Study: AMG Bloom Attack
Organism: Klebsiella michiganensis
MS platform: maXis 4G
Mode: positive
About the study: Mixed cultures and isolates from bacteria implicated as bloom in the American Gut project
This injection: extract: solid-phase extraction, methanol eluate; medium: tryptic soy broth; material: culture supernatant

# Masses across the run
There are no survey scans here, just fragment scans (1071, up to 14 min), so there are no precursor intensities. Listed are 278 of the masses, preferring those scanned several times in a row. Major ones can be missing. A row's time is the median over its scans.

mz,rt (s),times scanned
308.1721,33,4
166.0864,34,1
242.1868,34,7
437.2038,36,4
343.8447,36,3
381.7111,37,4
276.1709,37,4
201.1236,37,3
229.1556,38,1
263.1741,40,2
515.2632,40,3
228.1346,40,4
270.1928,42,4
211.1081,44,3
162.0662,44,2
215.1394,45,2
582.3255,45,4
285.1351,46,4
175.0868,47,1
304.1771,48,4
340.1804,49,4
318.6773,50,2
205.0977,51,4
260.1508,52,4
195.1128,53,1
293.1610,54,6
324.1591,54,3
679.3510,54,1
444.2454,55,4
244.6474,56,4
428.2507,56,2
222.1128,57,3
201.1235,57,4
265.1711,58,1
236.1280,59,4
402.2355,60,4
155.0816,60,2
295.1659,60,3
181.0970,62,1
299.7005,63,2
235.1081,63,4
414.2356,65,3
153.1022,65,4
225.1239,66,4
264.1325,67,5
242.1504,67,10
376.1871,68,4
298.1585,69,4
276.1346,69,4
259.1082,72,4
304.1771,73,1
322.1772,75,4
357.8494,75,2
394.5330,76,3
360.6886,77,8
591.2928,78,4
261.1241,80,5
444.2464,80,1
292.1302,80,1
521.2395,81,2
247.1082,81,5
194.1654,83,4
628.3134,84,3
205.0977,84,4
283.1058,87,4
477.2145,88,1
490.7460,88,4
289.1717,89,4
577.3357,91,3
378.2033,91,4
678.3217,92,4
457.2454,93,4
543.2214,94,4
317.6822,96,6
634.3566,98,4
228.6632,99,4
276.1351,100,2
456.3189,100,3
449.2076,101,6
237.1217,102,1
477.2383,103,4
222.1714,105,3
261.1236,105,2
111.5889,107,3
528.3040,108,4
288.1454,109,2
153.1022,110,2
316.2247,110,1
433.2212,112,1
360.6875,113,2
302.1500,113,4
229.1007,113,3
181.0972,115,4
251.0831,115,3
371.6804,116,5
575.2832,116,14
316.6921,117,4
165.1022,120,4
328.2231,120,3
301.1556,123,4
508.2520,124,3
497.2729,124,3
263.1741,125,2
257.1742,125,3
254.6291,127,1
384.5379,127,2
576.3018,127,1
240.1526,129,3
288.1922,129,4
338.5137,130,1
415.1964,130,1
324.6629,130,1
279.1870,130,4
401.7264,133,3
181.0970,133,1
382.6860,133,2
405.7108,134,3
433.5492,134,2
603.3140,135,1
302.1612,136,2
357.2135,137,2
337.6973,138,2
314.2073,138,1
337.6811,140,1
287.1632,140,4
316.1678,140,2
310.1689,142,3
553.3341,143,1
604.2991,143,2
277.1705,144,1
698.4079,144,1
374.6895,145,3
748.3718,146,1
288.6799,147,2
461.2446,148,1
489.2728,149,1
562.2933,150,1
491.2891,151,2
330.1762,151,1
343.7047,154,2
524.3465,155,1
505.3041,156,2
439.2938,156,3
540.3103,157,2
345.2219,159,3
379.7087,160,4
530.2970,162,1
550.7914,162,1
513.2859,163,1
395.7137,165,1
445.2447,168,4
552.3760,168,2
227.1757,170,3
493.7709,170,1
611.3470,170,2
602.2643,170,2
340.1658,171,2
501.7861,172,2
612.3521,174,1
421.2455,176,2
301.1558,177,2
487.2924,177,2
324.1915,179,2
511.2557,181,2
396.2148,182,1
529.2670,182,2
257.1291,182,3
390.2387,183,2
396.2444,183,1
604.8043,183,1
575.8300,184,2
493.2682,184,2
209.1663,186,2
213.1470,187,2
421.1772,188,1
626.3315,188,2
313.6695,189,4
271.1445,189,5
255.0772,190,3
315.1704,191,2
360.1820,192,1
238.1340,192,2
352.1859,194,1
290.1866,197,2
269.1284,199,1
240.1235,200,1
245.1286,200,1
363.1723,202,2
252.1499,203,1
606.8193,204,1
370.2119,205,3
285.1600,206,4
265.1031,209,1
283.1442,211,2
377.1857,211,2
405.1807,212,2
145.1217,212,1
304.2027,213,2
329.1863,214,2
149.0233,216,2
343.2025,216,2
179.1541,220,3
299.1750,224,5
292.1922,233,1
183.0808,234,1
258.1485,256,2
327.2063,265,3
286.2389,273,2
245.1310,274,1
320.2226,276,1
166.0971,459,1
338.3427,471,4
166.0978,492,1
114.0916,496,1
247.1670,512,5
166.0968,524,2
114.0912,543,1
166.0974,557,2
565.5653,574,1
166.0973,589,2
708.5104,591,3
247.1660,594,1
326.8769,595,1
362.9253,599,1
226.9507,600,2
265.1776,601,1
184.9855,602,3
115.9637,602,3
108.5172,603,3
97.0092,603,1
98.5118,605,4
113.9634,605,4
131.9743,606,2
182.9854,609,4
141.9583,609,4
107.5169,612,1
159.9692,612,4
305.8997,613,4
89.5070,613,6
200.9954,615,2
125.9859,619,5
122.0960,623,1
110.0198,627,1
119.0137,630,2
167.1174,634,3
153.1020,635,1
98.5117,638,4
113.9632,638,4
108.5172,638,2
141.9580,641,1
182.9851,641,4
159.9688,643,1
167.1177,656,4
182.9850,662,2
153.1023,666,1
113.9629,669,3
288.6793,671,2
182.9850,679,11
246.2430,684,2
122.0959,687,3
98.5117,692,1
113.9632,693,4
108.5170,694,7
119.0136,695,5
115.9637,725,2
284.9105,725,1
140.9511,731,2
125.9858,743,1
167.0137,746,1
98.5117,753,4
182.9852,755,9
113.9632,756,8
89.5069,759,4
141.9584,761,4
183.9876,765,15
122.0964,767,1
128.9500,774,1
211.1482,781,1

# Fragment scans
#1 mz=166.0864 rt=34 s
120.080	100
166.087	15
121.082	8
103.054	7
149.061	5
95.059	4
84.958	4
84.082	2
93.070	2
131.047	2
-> [M+H]+, C9H11NO2, C(c1ccccc1)C(N)C(=O)O, Phenylalanine [level 2].
Peaks:
  93.070 C7H9+ (loss of C2H3NO2)
  103.054 C8H7+ (loss of CH5NO2)
  120.080 C8H10N+ (loss of CH2O2)
  131.047 C9H7O+ (loss of H2O + NH3)
  166.087 C9H12NO2+ (precursor)

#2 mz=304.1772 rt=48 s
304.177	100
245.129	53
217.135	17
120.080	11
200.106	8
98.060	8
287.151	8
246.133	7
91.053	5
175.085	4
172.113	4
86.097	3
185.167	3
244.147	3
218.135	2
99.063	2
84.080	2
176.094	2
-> Likely N=C(N)NCCCC1NC(=O)C(Cc2ccccc2)NC1=O or a close isomer (C15H21N5O2, [M+H]+). Likely class: Carboxylic acids and derivatives.
Peaks:
  86.097 C5H12N+
  91.053 C7H7+
  98.060 C5H8NO+
  120.080 C8H10N+
  172.113 C12H14N+
  175.085 C10H11N2O+
  200.106 C13H14NO+
  217.135 C13H17N2O+ (loss of C2H5N3O)
  245.129 C14H17N2O2+ (loss of CH5N3)
  287.151 C15H19N4O2+ (loss of NH3)
  304.177 C15H22N5O2+ (precursor)

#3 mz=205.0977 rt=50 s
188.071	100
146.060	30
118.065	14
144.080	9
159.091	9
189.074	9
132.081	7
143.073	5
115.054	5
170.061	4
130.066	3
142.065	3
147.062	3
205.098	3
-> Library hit: Tryptophan; C11H12N2O2; [M+H]+; NC(Cc1c[nH]c2ccccc12)C(=O)O. Could also be O=C(O)CNCc1c[nH]c2ccccc12. Compound class: Organoheterocyclic compounds > Indoles and derivatives.
Peaks:
  115.054 C9H7+ (loss of C2H6N2O2)
  118.065 C8H8N+ (loss of C3H5NO2)
  130.066 C9H8N+ (loss of C2H5NO2)
  132.081 C9H10N+ (loss of C2H3NO2)
  142.065 C10H8N+ (loss of CH5NO2)
  144.080 C10H10N+ (loss of CH3NO2)
  146.060 C9H8NO+ (loss of C2H5NO)
  159.091 C10H11N2+ (loss of CH2O2)
  170.061 C11H8NO+ (loss of H2O + NH3)
  188.071 C11H10NO2+ (loss of NH3)
  205.098 C11H13N2O2+ (precursor)

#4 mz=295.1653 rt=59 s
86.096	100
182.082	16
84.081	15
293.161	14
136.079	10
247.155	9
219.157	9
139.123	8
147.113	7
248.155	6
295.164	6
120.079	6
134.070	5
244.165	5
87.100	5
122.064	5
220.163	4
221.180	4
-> Tentatively H-Leu-Tyr-OH, CC(C)CC(N)C(=O)NC(Cc1ccc(O)cc1)C(=O)O or a related isomer (C15H22N2O4, [M+H]+). Likely class: Carboxylic acids and derivatives.
Peaks:
  84.081 C5H10N+
  86.096 C5H12N+
  139.123 C8H15N2+
  147.113 C6H15N2O2+
  182.082 C9H12NO3+
Possible structures for C15H22N2O4 [M+H]+ (probability):
  H-Leu-Tyr-OH, CC(C)CC(N)C(=O)NC(Cc1ccc(O)cc1)C(=O)O 43%
  Ile-Tyr, CCC(C)C(N)C(=O)NC(Cc1ccc(O)cc1)C(=O)O 10%
  something else 47%

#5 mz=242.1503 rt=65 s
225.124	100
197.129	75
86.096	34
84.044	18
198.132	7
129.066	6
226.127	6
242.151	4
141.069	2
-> Tentatively CC(C)CC1NC(=O)C(CCC(N)=O)NC1=O or a related isomer (C11H19N3O3, [M+H]+). Likely class: Carboxylic acids and derivatives.
Peaks:
  84.044 C4H6NO+
  86.096 C5H12N+
  129.066 C5H9N2O2+
  197.129 C10H17N2O2+ (loss of CH3NO)
  225.124 C11H17N2O3+ (loss of NH3)
  242.151 C11H20N3O3+ (precursor)

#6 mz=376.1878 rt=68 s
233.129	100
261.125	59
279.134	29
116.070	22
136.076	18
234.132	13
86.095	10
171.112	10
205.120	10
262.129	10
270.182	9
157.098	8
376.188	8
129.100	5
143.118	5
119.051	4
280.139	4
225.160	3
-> Likely Pro-Tyr-Pro, O=C(NC(Cc1ccc(O)cc1)C(=O)N1CCCC1C(=O)O)C1CCCN1 or a close isomer (C19H25N3O5, [M+H]+).
Peaks:
  86.095 C5H12N+
  116.070 C5H10NO2+
  129.100 C6H13N2O+
  136.076 C8H10NO+
  143.118 C7H15N2O+
  157.098 C7H13N2O2+
  171.112 C8H15N2O2+
  261.125 C14H17N2O3+
  279.134 C14H19N2O4+ (loss of C5H7NO)
  376.188 C19H26N3O5+ (precursor)

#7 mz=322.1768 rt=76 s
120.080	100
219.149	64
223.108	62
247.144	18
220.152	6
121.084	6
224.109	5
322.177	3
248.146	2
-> Likely Val-Phe-Gly, CC(C)C(N)C(=O)NC(Cc1ccccc1)C(=O)NCC(=O)O or a close isomer (C16H23N3O4, [M+H]+). Likely class: Polypeptides.
Peaks:
  120.080 C8H10N+
  219.149 C13H19N2O+
  223.108 C11H15N2O3+ (loss of C5H9NO)
  247.144 C14H19N2O2+ (loss of C2H5NO2)
  322.177 C16H24N3O4+ (precursor)

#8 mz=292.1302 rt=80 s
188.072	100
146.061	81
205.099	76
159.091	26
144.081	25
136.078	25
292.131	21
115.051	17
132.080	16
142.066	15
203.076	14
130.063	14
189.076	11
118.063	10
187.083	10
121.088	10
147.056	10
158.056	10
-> Likely NC(CO)C(=O)NC(Cc1c[nH]c2ccccc12)C(=O)O or a close isomer (C14H17N3O4, [M+H]+). Likely class: Carboxylic acids and derivatives.
Peaks:
  115.051 C4H7N2O2+
  130.063 C9H8N+
  132.080 C9H10N+
  142.066 C10H8N+
  144.081 C10H10N+
  146.061 C9H8NO+
  147.056 C8H7N2O+
  158.056 C5H8N3O3+
  159.091 C10H11N2+
  188.072 C11H10NO2+
  205.099 C11H13N2O2+ (loss of C3H5NO2)
  292.131 C14H18N3O4+ (precursor)

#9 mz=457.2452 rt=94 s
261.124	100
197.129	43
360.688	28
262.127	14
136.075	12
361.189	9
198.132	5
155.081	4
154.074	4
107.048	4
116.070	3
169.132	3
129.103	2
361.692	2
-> Tentatively Mabetailiamide, CC(C)C1NC(=O)C2CCCN2C(=O)C(Cc2ccc(O)cc2)NC(=O)C2CCCN2C1=O or a related isomer (C24H32N4O5, [M+H]+). Likely class: Carboxylic acids and derivatives.
Peaks:
  136.075 C8H10NO+
  155.081 C7H11N2O2+
  197.129 C10H17N2O2+
  261.124 C14H17N2O3+

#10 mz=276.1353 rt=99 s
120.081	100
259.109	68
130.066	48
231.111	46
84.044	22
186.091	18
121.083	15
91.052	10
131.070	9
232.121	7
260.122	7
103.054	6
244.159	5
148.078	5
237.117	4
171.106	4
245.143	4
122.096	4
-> Likely Cyclo(S-Phe-S-Gln), NC(=O)CCC1NC(=O)C(Cc2ccccc2)NC1=O or a close isomer (C14H17N3O3, [M+H]+). Likely class: Carboxylic acids and derivatives.
Peaks:
  84.044 C4H6NO+
  103.054 C8H7+
  120.081 C8H10N+
  130.066 C9H8N+
  186.091 C12H12NO+ (loss of C2H6N2O2)
  231.111 C13H15N2O2+ (loss of CH3NO)
  259.109 C14H15N2O3+ (loss of NH3)

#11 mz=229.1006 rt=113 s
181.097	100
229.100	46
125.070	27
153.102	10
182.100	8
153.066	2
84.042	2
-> Tentatively cyclo(methionylpropyl), CSCCC1NC(=O)C2CCCN2C1=O or a related isomer (C10H16N2O2S, [M+H]+).
Peaks:
  125.070 C6H9N2O+
  153.102 C8H13N2O+ (loss of C2H4OS)
  181.097 C9H13N2O2+ (loss of CH4S)
  229.100 C10H17N2O2S+ (precursor)

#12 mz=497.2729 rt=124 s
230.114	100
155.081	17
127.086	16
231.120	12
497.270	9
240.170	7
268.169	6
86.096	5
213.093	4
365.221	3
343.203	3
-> Tentatively CCC(C)C(NC(=O)C1CCCN1C(=O)CN)C(=O)N1CCCC1C(=O)NC(CC(N)=O)C(=O)O or a related isomer (C22H36N6O7, [M+H]+). Likely class: Polypeptides.
Peaks:
  86.096 C5H12N+
  127.086 C6H11N2O+
  155.081 C7H11N2O2+
  230.114 C9H16N3O4+
  240.170 C12H22N3O2+
  268.169 C18H22NO+
  497.270 C22H37N6O7+ (precursor)

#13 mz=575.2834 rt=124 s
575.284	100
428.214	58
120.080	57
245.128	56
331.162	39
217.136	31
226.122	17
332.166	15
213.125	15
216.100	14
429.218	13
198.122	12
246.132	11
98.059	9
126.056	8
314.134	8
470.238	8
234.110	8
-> Likely NC(=O)CCC(NC(=O)C1CCCN1C(=O)C1CCCN1C(=O)C(N)Cc1ccccc1)C(=O)NC(CO)C(=O)O or a close isomer (C27H38N6O8, [M+H]+). Likely class: Polypeptides.
Peaks:
  98.059 C5H8NO+
  120.080 C8H10N+
  126.056 C6H8NO2+
  213.125 C10H17N2O3+
  226.122 C15H16NO+
  245.128 C14H17N2O2+
  314.134 C13H20N3O6+
  470.238 C24H32N5O5+
  575.284 C27H39N6O8+ (precursor)

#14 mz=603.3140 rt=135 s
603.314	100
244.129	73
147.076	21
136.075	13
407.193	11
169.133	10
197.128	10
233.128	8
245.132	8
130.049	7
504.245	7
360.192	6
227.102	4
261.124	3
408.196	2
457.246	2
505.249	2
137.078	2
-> Likely CC(C)C(N)C(=O)N1CCCC1C(=O)NC(Cc1ccc(O)cc1)C(=O)N1CCCC1C(=O)NC(CCC(N)=O)C(=O)O or a close isomer (C29H42N6O8, [M+H]+). Likely class: Polypeptides.
Peaks:
  130.049 C5H8NO3+
  136.075 C8H10NO+
  147.076 C5H11N2O3+
  169.133 C9H17N2O+
  197.128 C10H17N2O2+
  233.128 C13H17N2O2+
  244.129 C10H18N3O4+
  261.124 C14H17N2O3+
  504.245 C24H34N5O7+ (loss of C5H9NO)
  603.314 C29H43N6O8+ (precursor)

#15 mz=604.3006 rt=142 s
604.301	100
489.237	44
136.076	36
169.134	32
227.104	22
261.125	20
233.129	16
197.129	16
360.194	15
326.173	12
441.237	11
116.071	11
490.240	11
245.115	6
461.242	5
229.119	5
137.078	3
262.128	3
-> Likely beta-casochemotide-1, CC(C)C(NC(=O)C1CCCN1C(=O)C(N)Cc1ccc(O)cc1)C(=O)NC(CCC(=O)O)C(=O)N1CCCC1C(=O)O or a close isomer (C29H41N5O9, [M+H]+). Likely class: Polypeptides.
Peaks:
  116.071 C5H10NO2+
  136.076 C8H10NO+
  169.134 C9H17N2O+
  197.129 C10H17N2O2+
  229.119 C10H17N2O4+
  604.301 C29H42N5O9+ (precursor)

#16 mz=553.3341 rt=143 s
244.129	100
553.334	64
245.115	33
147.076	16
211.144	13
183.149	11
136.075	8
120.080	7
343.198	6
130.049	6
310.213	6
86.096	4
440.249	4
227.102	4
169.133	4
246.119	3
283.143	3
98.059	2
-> Tentatively CC(C)CC(N)C(=O)N1CCCC1C(=O)NC(C(=O)N1CCCC1C(=O)NC(CCC(N)=O)C(=O)O)C(C)C or a related isomer (C26H44N6O7, [M+H]+).
Peaks:
  86.096 C5H12N+
  120.080 C8H10N+
  130.049 C5H8NO3+
  136.075 C8H10NO+
  147.076 C5H11N2O3+
  183.149 C10H19N2O+
  211.144 C11H19N2O2+
  244.129 C10H18N3O4+
  553.334 C26H45N6O7+ (precursor)

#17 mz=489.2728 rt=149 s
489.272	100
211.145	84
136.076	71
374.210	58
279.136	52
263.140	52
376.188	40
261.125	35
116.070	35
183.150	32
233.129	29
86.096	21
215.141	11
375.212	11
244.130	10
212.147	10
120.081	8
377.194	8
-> Tentatively CC(C)CC(N)C(=O)N1CCCC1C(=O)NC(Cc1ccc(O)cc1)C(=O)N1CCCC1C(=O)O or a related isomer (C25H36N4O6, [M+H]+). Likely class: Polypeptides.
Peaks:
  86.096 C5H12N+
  116.070 C5H10NO2+
  120.081 C8H10N+
  136.076 C8H10NO+
  183.150 C10H19N2O+
  211.145 C11H19N2O2+
  233.129 C13H17N2O2+
  244.130 C10H18N3O4+
  489.272 C25H37N4O6+ (precursor)
Possible structures for C25H36N4O6 [M+H]+ (probability):
  CC(C)CC(N)C(=O)N1CCCC1C(=O)NC(Cc1ccc(O)cc1)C(=O)N1CCCC1C(=O)O 34%
  CCC(C)C(N)C(=O)N1CCCC1C(=O)NC(Cc1ccc(O)cc1)C(=O)N1CCCC1C(=O)O (in silico) 6%
  something else 60%

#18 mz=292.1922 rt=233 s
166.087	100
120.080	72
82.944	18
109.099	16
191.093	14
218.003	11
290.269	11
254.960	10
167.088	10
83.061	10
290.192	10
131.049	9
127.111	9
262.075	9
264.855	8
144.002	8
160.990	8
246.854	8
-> Tentatively Phe-C8:0, CCCCCCCC(=O)NC(Cc1ccccc1)C(=O)O or a related isomer (C17H25NO3, [M+H]+). Likely class: Carboxylic acids and derivatives.
Peaks:
  120.080 C8H10N+
  127.111 C8H15O+
  131.049 C9H7O+
  166.087 C9H12NO2+
Possible structures for C17H25NO3 [M+H]+ (probability):
  Phe-C8:0, CCCCCCCC(=O)NC(Cc1ccccc1)C(=O)O 31%
  something else 69%

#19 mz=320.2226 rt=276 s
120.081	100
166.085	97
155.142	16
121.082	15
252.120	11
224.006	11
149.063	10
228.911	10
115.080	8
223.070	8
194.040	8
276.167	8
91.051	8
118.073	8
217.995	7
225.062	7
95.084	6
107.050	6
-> Likely Phe-C10:0, CCCCCCCCCC(=O)NC(Cc1ccccc1)C(=O)O or a close isomer (C19H29NO3, [M+H]+). Likely class: Carboxylic acids and derivatives.
Peaks:
  95.084 C7H11+
  107.050 C7H7O+
  120.081 C8H10N+
  155.142 C10H19O+
  166.085 C9H12NO2+
Possible structures for C19H29NO3 [M+H]+ (probability):
  Phe-C10:0, CCCCCCCCCC(=O)NC(Cc1ccccc1)C(=O)O 31%
  2-(3,7-dimethyloctanoylamino)-3-phenylpropanoic acid, CC(C)CCCC(C)CC(=O)NC(Cc1ccccc1)C(=O)O 11%
  something else 58%

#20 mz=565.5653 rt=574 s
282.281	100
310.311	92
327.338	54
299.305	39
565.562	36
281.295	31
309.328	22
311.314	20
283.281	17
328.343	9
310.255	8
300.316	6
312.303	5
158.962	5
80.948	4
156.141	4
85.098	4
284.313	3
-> Likely N-[2-(hexadecanoylamino)ethyl]octadecanamide, CCCCCCCCCCCCCCCCCC(=O)NCCNC(=O)CCCCCCCCCCCCCCC or a close isomer (C36H72N2O2, [M+H]+).
Peaks:
  281.295 C18H37N2+
  282.281 C18H36NO+
  299.305 C18H39N2O+
  309.328 C20H41N2+
  310.311 C20H40NO+
  327.338 C20H43N2O+
  565.562 C36H73N2O2+ (precursor)

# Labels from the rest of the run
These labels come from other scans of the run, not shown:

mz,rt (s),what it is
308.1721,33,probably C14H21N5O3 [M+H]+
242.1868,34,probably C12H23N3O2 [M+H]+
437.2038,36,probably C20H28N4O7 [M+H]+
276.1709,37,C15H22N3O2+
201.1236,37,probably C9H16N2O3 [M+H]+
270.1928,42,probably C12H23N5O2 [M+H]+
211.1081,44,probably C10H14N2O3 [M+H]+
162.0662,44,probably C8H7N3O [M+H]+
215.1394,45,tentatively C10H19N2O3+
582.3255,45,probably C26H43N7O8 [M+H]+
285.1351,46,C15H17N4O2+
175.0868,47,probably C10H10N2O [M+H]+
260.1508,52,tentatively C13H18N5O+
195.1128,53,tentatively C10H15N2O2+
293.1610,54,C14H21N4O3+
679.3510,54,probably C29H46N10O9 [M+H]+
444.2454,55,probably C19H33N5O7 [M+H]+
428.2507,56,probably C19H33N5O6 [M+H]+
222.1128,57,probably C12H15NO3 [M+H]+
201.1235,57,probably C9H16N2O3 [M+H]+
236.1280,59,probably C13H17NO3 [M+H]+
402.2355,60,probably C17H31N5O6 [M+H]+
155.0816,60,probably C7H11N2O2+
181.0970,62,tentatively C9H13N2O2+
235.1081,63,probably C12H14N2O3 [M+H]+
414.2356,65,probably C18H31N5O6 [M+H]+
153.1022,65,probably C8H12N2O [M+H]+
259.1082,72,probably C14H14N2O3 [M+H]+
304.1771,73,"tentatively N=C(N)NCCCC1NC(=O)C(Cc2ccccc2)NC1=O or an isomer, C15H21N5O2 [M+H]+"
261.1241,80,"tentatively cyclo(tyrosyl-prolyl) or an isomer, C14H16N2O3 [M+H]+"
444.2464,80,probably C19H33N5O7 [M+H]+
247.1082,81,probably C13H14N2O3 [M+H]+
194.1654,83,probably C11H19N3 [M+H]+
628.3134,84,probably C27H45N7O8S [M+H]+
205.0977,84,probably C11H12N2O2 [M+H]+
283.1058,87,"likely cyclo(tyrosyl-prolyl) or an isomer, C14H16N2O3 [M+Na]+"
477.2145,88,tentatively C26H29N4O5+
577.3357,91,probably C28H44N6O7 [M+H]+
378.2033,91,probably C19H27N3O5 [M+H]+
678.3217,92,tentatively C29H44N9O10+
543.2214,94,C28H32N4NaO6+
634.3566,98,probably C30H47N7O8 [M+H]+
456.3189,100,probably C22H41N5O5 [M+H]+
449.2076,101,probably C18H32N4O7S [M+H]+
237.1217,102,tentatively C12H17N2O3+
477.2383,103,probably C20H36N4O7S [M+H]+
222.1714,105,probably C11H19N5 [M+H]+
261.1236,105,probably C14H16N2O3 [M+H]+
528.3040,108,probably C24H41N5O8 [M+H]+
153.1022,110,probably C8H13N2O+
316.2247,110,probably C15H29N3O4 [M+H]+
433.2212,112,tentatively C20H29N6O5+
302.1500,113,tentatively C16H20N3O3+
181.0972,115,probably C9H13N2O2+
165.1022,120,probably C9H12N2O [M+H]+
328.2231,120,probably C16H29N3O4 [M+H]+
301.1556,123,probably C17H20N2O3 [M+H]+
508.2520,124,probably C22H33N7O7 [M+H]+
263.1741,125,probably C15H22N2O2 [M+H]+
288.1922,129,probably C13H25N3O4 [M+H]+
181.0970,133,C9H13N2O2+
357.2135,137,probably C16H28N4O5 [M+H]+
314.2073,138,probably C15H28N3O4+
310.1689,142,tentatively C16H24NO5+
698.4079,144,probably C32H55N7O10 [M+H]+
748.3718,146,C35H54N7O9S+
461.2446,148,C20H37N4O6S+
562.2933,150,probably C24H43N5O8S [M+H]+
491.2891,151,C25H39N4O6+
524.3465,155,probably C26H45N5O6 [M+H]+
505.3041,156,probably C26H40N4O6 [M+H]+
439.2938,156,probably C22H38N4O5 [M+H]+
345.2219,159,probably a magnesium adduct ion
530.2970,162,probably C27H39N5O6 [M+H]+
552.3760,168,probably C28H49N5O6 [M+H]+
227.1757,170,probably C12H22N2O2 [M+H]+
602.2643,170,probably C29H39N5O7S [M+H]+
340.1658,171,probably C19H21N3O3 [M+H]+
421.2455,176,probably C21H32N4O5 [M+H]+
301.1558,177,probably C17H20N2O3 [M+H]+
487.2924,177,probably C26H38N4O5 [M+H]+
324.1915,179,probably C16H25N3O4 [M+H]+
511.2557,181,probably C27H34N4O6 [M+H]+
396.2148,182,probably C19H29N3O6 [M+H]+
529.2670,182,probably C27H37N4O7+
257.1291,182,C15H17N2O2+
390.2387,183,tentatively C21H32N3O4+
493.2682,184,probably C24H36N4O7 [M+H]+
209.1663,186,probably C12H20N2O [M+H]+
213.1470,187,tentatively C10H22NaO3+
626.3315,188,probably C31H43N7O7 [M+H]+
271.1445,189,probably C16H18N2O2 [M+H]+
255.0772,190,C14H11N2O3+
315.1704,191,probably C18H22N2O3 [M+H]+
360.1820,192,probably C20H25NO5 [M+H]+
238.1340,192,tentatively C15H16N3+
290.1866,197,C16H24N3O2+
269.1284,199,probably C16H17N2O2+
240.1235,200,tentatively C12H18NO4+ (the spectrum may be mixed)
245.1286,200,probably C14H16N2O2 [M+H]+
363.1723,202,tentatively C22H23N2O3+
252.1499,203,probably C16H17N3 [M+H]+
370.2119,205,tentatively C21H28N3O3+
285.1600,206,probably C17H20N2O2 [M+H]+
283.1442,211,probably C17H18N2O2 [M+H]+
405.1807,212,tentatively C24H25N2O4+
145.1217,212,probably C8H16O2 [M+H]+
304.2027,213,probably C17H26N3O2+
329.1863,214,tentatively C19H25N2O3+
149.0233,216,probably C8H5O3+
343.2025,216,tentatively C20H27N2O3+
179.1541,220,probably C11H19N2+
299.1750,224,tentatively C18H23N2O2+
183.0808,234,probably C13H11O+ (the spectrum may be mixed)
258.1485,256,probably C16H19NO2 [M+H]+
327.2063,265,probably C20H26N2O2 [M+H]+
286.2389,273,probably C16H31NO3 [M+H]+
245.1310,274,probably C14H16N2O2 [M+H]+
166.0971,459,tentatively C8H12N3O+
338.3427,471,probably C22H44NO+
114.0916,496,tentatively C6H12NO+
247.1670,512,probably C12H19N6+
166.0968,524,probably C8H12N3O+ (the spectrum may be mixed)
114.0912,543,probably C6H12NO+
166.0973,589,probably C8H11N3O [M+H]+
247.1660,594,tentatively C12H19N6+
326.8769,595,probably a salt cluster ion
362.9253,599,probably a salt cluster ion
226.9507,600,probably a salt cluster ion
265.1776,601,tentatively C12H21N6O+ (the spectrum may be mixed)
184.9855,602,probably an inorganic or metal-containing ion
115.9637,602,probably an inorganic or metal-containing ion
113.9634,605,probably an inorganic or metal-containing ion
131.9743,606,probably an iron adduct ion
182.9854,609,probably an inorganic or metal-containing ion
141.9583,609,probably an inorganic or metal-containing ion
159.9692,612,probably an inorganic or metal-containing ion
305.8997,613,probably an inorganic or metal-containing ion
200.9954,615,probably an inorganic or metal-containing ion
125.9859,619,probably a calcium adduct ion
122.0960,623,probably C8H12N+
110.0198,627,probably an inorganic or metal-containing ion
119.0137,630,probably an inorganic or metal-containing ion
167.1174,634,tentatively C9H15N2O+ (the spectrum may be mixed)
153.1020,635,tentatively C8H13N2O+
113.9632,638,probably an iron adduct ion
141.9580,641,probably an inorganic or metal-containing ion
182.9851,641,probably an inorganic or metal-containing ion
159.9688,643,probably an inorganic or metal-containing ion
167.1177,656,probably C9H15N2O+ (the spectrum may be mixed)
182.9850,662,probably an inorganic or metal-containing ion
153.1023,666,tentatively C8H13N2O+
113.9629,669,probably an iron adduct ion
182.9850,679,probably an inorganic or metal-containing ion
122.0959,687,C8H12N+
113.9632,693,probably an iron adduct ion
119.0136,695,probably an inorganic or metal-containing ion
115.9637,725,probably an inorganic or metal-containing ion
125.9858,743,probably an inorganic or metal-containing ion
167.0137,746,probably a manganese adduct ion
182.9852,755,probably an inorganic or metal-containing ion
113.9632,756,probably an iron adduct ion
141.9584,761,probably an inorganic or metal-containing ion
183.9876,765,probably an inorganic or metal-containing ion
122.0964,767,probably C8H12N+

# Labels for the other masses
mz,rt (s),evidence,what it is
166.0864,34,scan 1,"putatively Phenylalanine, C9H11NO2 [M+H]+"
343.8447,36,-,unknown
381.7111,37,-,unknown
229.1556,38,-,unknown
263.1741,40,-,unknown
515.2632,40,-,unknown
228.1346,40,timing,probably [M+NH4]+ of the molecule that gives 211.1081 (C10H14N2O3)
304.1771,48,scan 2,"likely N=C(N)NCCCC1NC(=O)C(Cc2ccccc2)NC1=O or an isomer, C15H21N5O2 [M+H]+"
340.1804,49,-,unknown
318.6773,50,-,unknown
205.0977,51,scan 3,"putatively Tryptophan or an isomer, C11H12N2O2 [M+H]+"
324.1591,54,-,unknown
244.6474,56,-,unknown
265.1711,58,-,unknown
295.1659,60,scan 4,"tentatively H-Leu-Tyr-OH or an isomer, C15H22N2O4 [M+H]+"
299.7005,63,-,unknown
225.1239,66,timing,probably [M+H-NH3]+ of the molecule that gives 242.1504 (tentatively CC(C)CC1NC(=O)C(CCC(N)=O)NC1=O or an isomer)
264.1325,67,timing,probably [M+Na]+ of the molecule that gives 242.1504 (tentatively CC(C)CC1NC(=O)C(CCC(N)=O)NC1=O or an isomer)
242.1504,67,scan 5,"tentatively CC(C)CC1NC(=O)C(CCC(N)=O)NC1=O or an isomer, C11H19N3O3 [M+H]+"
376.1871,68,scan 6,"likely Pro-Tyr-Pro or an isomer, C19H25N3O5 [M+H]+"
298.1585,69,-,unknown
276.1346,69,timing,probably [M+NH4]+ of the molecule that gives 259.1082 (C14H14N2O3)
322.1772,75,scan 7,"likely Val-Phe-Gly or an isomer, C16H23N3O4 [M+H]+"
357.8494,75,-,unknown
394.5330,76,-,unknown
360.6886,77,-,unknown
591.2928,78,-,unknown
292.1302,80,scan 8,"likely NC(CO)C(=O)NC(Cc1c[nH]c2ccccc12)C(=O)O or an isomer, C14H17N3O4 [M+H]+"
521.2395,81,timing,probably [2M+H]+ of the molecule that gives 261.1241 (tentatively cyclo(tyrosyl-prolyl) or an isomer)
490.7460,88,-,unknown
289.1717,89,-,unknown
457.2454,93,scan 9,"tentatively Mabetailiamide or an isomer, C24H32N4O5 [M+H]+"
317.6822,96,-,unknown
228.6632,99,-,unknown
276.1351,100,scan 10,"likely Cyclo(S-Phe-S-Gln) or an isomer, C14H17N3O3 [M+H]+"
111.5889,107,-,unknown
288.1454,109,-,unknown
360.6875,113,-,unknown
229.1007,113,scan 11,"tentatively cyclo(methionylpropyl) or an isomer, C10H16N2O2S [M+H]+"
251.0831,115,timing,probably [M+Na]+ of the molecule that gives 229.1007 (tentatively cyclo(methionylpropyl) or an isomer)
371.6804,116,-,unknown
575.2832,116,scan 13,"likely NC(=O)CCC(NC(=O)C1CCCN1C(=O)C1CCCN1C(=O)C(N)Cc1ccccc1)C(=O)NC(CO)C(=O)O or an isomer, C27H38N6O8 [M+H]+"
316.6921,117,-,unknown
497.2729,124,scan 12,"tentatively CCC(C)C(NC(=O)C1CCCN1C(=O)CN)C(=O)N1CCCC1C(=O)NC(CC(N)=O)C(=O)O or an isomer, C22H36N6O7 [M+H]+"
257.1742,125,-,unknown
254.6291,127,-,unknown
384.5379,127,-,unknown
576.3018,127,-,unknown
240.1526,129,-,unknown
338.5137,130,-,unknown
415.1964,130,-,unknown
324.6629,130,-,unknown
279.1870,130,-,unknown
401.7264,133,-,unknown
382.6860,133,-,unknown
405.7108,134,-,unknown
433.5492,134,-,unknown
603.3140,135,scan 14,"likely CC(C)C(N)C(=O)N1CCCC1C(=O)NC(Cc1ccc(O)cc1)C(=O)N1CCCC1C(=O)NC(CCC(N)=O)C(=O)O or an isomer, C29H42N6O8 [M+H]+"
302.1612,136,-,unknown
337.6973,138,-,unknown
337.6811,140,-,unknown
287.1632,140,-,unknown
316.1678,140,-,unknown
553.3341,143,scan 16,"tentatively CC(C)CC(N)C(=O)N1CCCC1C(=O)NC(C(=O)N1CCCC1C(=O)NC(CCC(N)=O)C(=O)O)C(C)C or an isomer, C26H44N6O7 [M+H]+"
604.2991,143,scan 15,"likely beta-casochemotide-1 or an isomer, C29H41N5O9 [M+H]+"
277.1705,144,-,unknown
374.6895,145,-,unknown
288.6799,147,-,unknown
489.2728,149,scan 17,"tentatively CC(C)CC(N)C(=O)N1CCCC1C(=O)NC(Cc1ccc(O)cc1)C(=O)N1CCCC1C(=O)O or an isomer, C25H36N4O6 [M+H]+"
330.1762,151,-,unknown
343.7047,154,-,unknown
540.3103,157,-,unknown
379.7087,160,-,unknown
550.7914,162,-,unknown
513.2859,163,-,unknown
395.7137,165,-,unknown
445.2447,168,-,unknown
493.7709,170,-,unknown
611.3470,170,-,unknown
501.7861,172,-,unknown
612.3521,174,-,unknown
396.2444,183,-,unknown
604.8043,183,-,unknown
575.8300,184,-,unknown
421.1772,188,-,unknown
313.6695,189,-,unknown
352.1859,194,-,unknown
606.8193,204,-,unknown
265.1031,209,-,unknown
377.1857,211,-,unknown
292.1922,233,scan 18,"tentatively Phe-C8:0 or an isomer, C17H25NO3 [M+H]+"
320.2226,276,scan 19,"likely Phe-C10:0 or an isomer, C19H29NO3 [M+H]+"
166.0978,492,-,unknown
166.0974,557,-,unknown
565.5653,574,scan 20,"likely N-[2-(hexadecanoylamino)ethyl]octadecanamide or an isomer, C36H72N2O2 [M+H]+, usually a lab contaminant"
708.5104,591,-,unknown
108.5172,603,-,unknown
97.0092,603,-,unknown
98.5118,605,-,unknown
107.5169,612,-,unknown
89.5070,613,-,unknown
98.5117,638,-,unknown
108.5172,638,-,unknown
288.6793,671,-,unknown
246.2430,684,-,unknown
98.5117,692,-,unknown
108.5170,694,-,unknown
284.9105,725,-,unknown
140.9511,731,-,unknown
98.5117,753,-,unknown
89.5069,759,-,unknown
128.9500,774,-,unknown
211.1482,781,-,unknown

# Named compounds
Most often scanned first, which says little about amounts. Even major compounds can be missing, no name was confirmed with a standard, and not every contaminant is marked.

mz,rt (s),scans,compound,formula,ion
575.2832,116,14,likely NC(=O)CCC(NC(=O)C1CCCN1C(=O)C1CCCN1C(=O)C(N)Cc1ccccc1)C(=O)NC(CO)C(=O)O or an isomer,C27H38N6O8,[M+H]+
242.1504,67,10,tentatively CC(C)CC1NC(=O)C(CCC(N)=O)NC1=O or an isomer,C11H19N3O3,[M+H]+
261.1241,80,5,tentatively cyclo(tyrosyl-prolyl) or an isomer,C14H16N2O3,[M+H]+
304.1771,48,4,likely N=C(N)NCCCC1NC(=O)C(Cc2ccccc2)NC1=O or an isomer,C15H21N5O2,[M+H]+
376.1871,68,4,likely Pro-Tyr-Pro or an isomer,C19H25N3O5,[M+H]+
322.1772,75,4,likely Val-Phe-Gly or an isomer,C16H23N3O4,[M+H]+
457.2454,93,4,tentatively Mabetailiamide or an isomer,C24H32N4O5,[M+H]+
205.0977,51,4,putatively Tryptophan or an isomer,C11H12N2O2,[M+H]+
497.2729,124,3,tentatively CCC(C)C(NC(=O)C1CCCN1C(=O)CN)C(=O)N1CCCC1C(=O)NC(CC(N)=O)C(=O)O or an isomer,C22H36N6O7,[M+H]+
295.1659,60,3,tentatively H-Leu-Tyr-OH or an isomer,C15H22N2O4,[M+H]+
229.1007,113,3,tentatively cyclo(methionylpropyl) or an isomer,C10H16N2O2S,[M+H]+
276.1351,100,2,likely Cyclo(S-Phe-S-Gln) or an isomer,C14H17N3O3,[M+H]+
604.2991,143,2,likely beta-casochemotide-1 or an isomer,C29H41N5O9,[M+H]+
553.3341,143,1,tentatively CC(C)CC(N)C(=O)N1CCCC1C(=O)NC(C(=O)N1CCCC1C(=O)NC(CCC(N)=O)C(=O)O)C(C)C or an isomer,C26H44N6O7,[M+H]+
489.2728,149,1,tentatively CC(C)CC(N)C(=O)N1CCCC1C(=O)NC(Cc1ccc(O)cc1)C(=O)N1CCCC1C(=O)O or an isomer,C25H36N4O6,[M+H]+
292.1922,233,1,tentatively Phe-C8:0 or an isomer,C17H25NO3,[M+H]+
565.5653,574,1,"likely N-[2-(hexadecanoylamino)ethyl]octadecanamide or an isomer, usually a lab contaminant",C36H72N2O2,[M+H]+
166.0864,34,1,putatively Phenylalanine,C9H11NO2,[M+H]+
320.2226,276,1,likely Phe-C10:0 or an isomer,C19H29NO3,[M+H]+
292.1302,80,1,likely NC(CO)C(=O)NC(Cc1c[nH]c2ccccc12)C(=O)O or an isomer,C14H17N3O4,[M+H]+
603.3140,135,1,likely CC(C)C(N)C(=O)N1CCCC1C(=O)NC(Cc1ccc(O)cc1)C(=O)N1CCCC1C(=O)NC(CCC(N)=O)C(=O)O or an isomer,C29H42N6O8,[M+H]+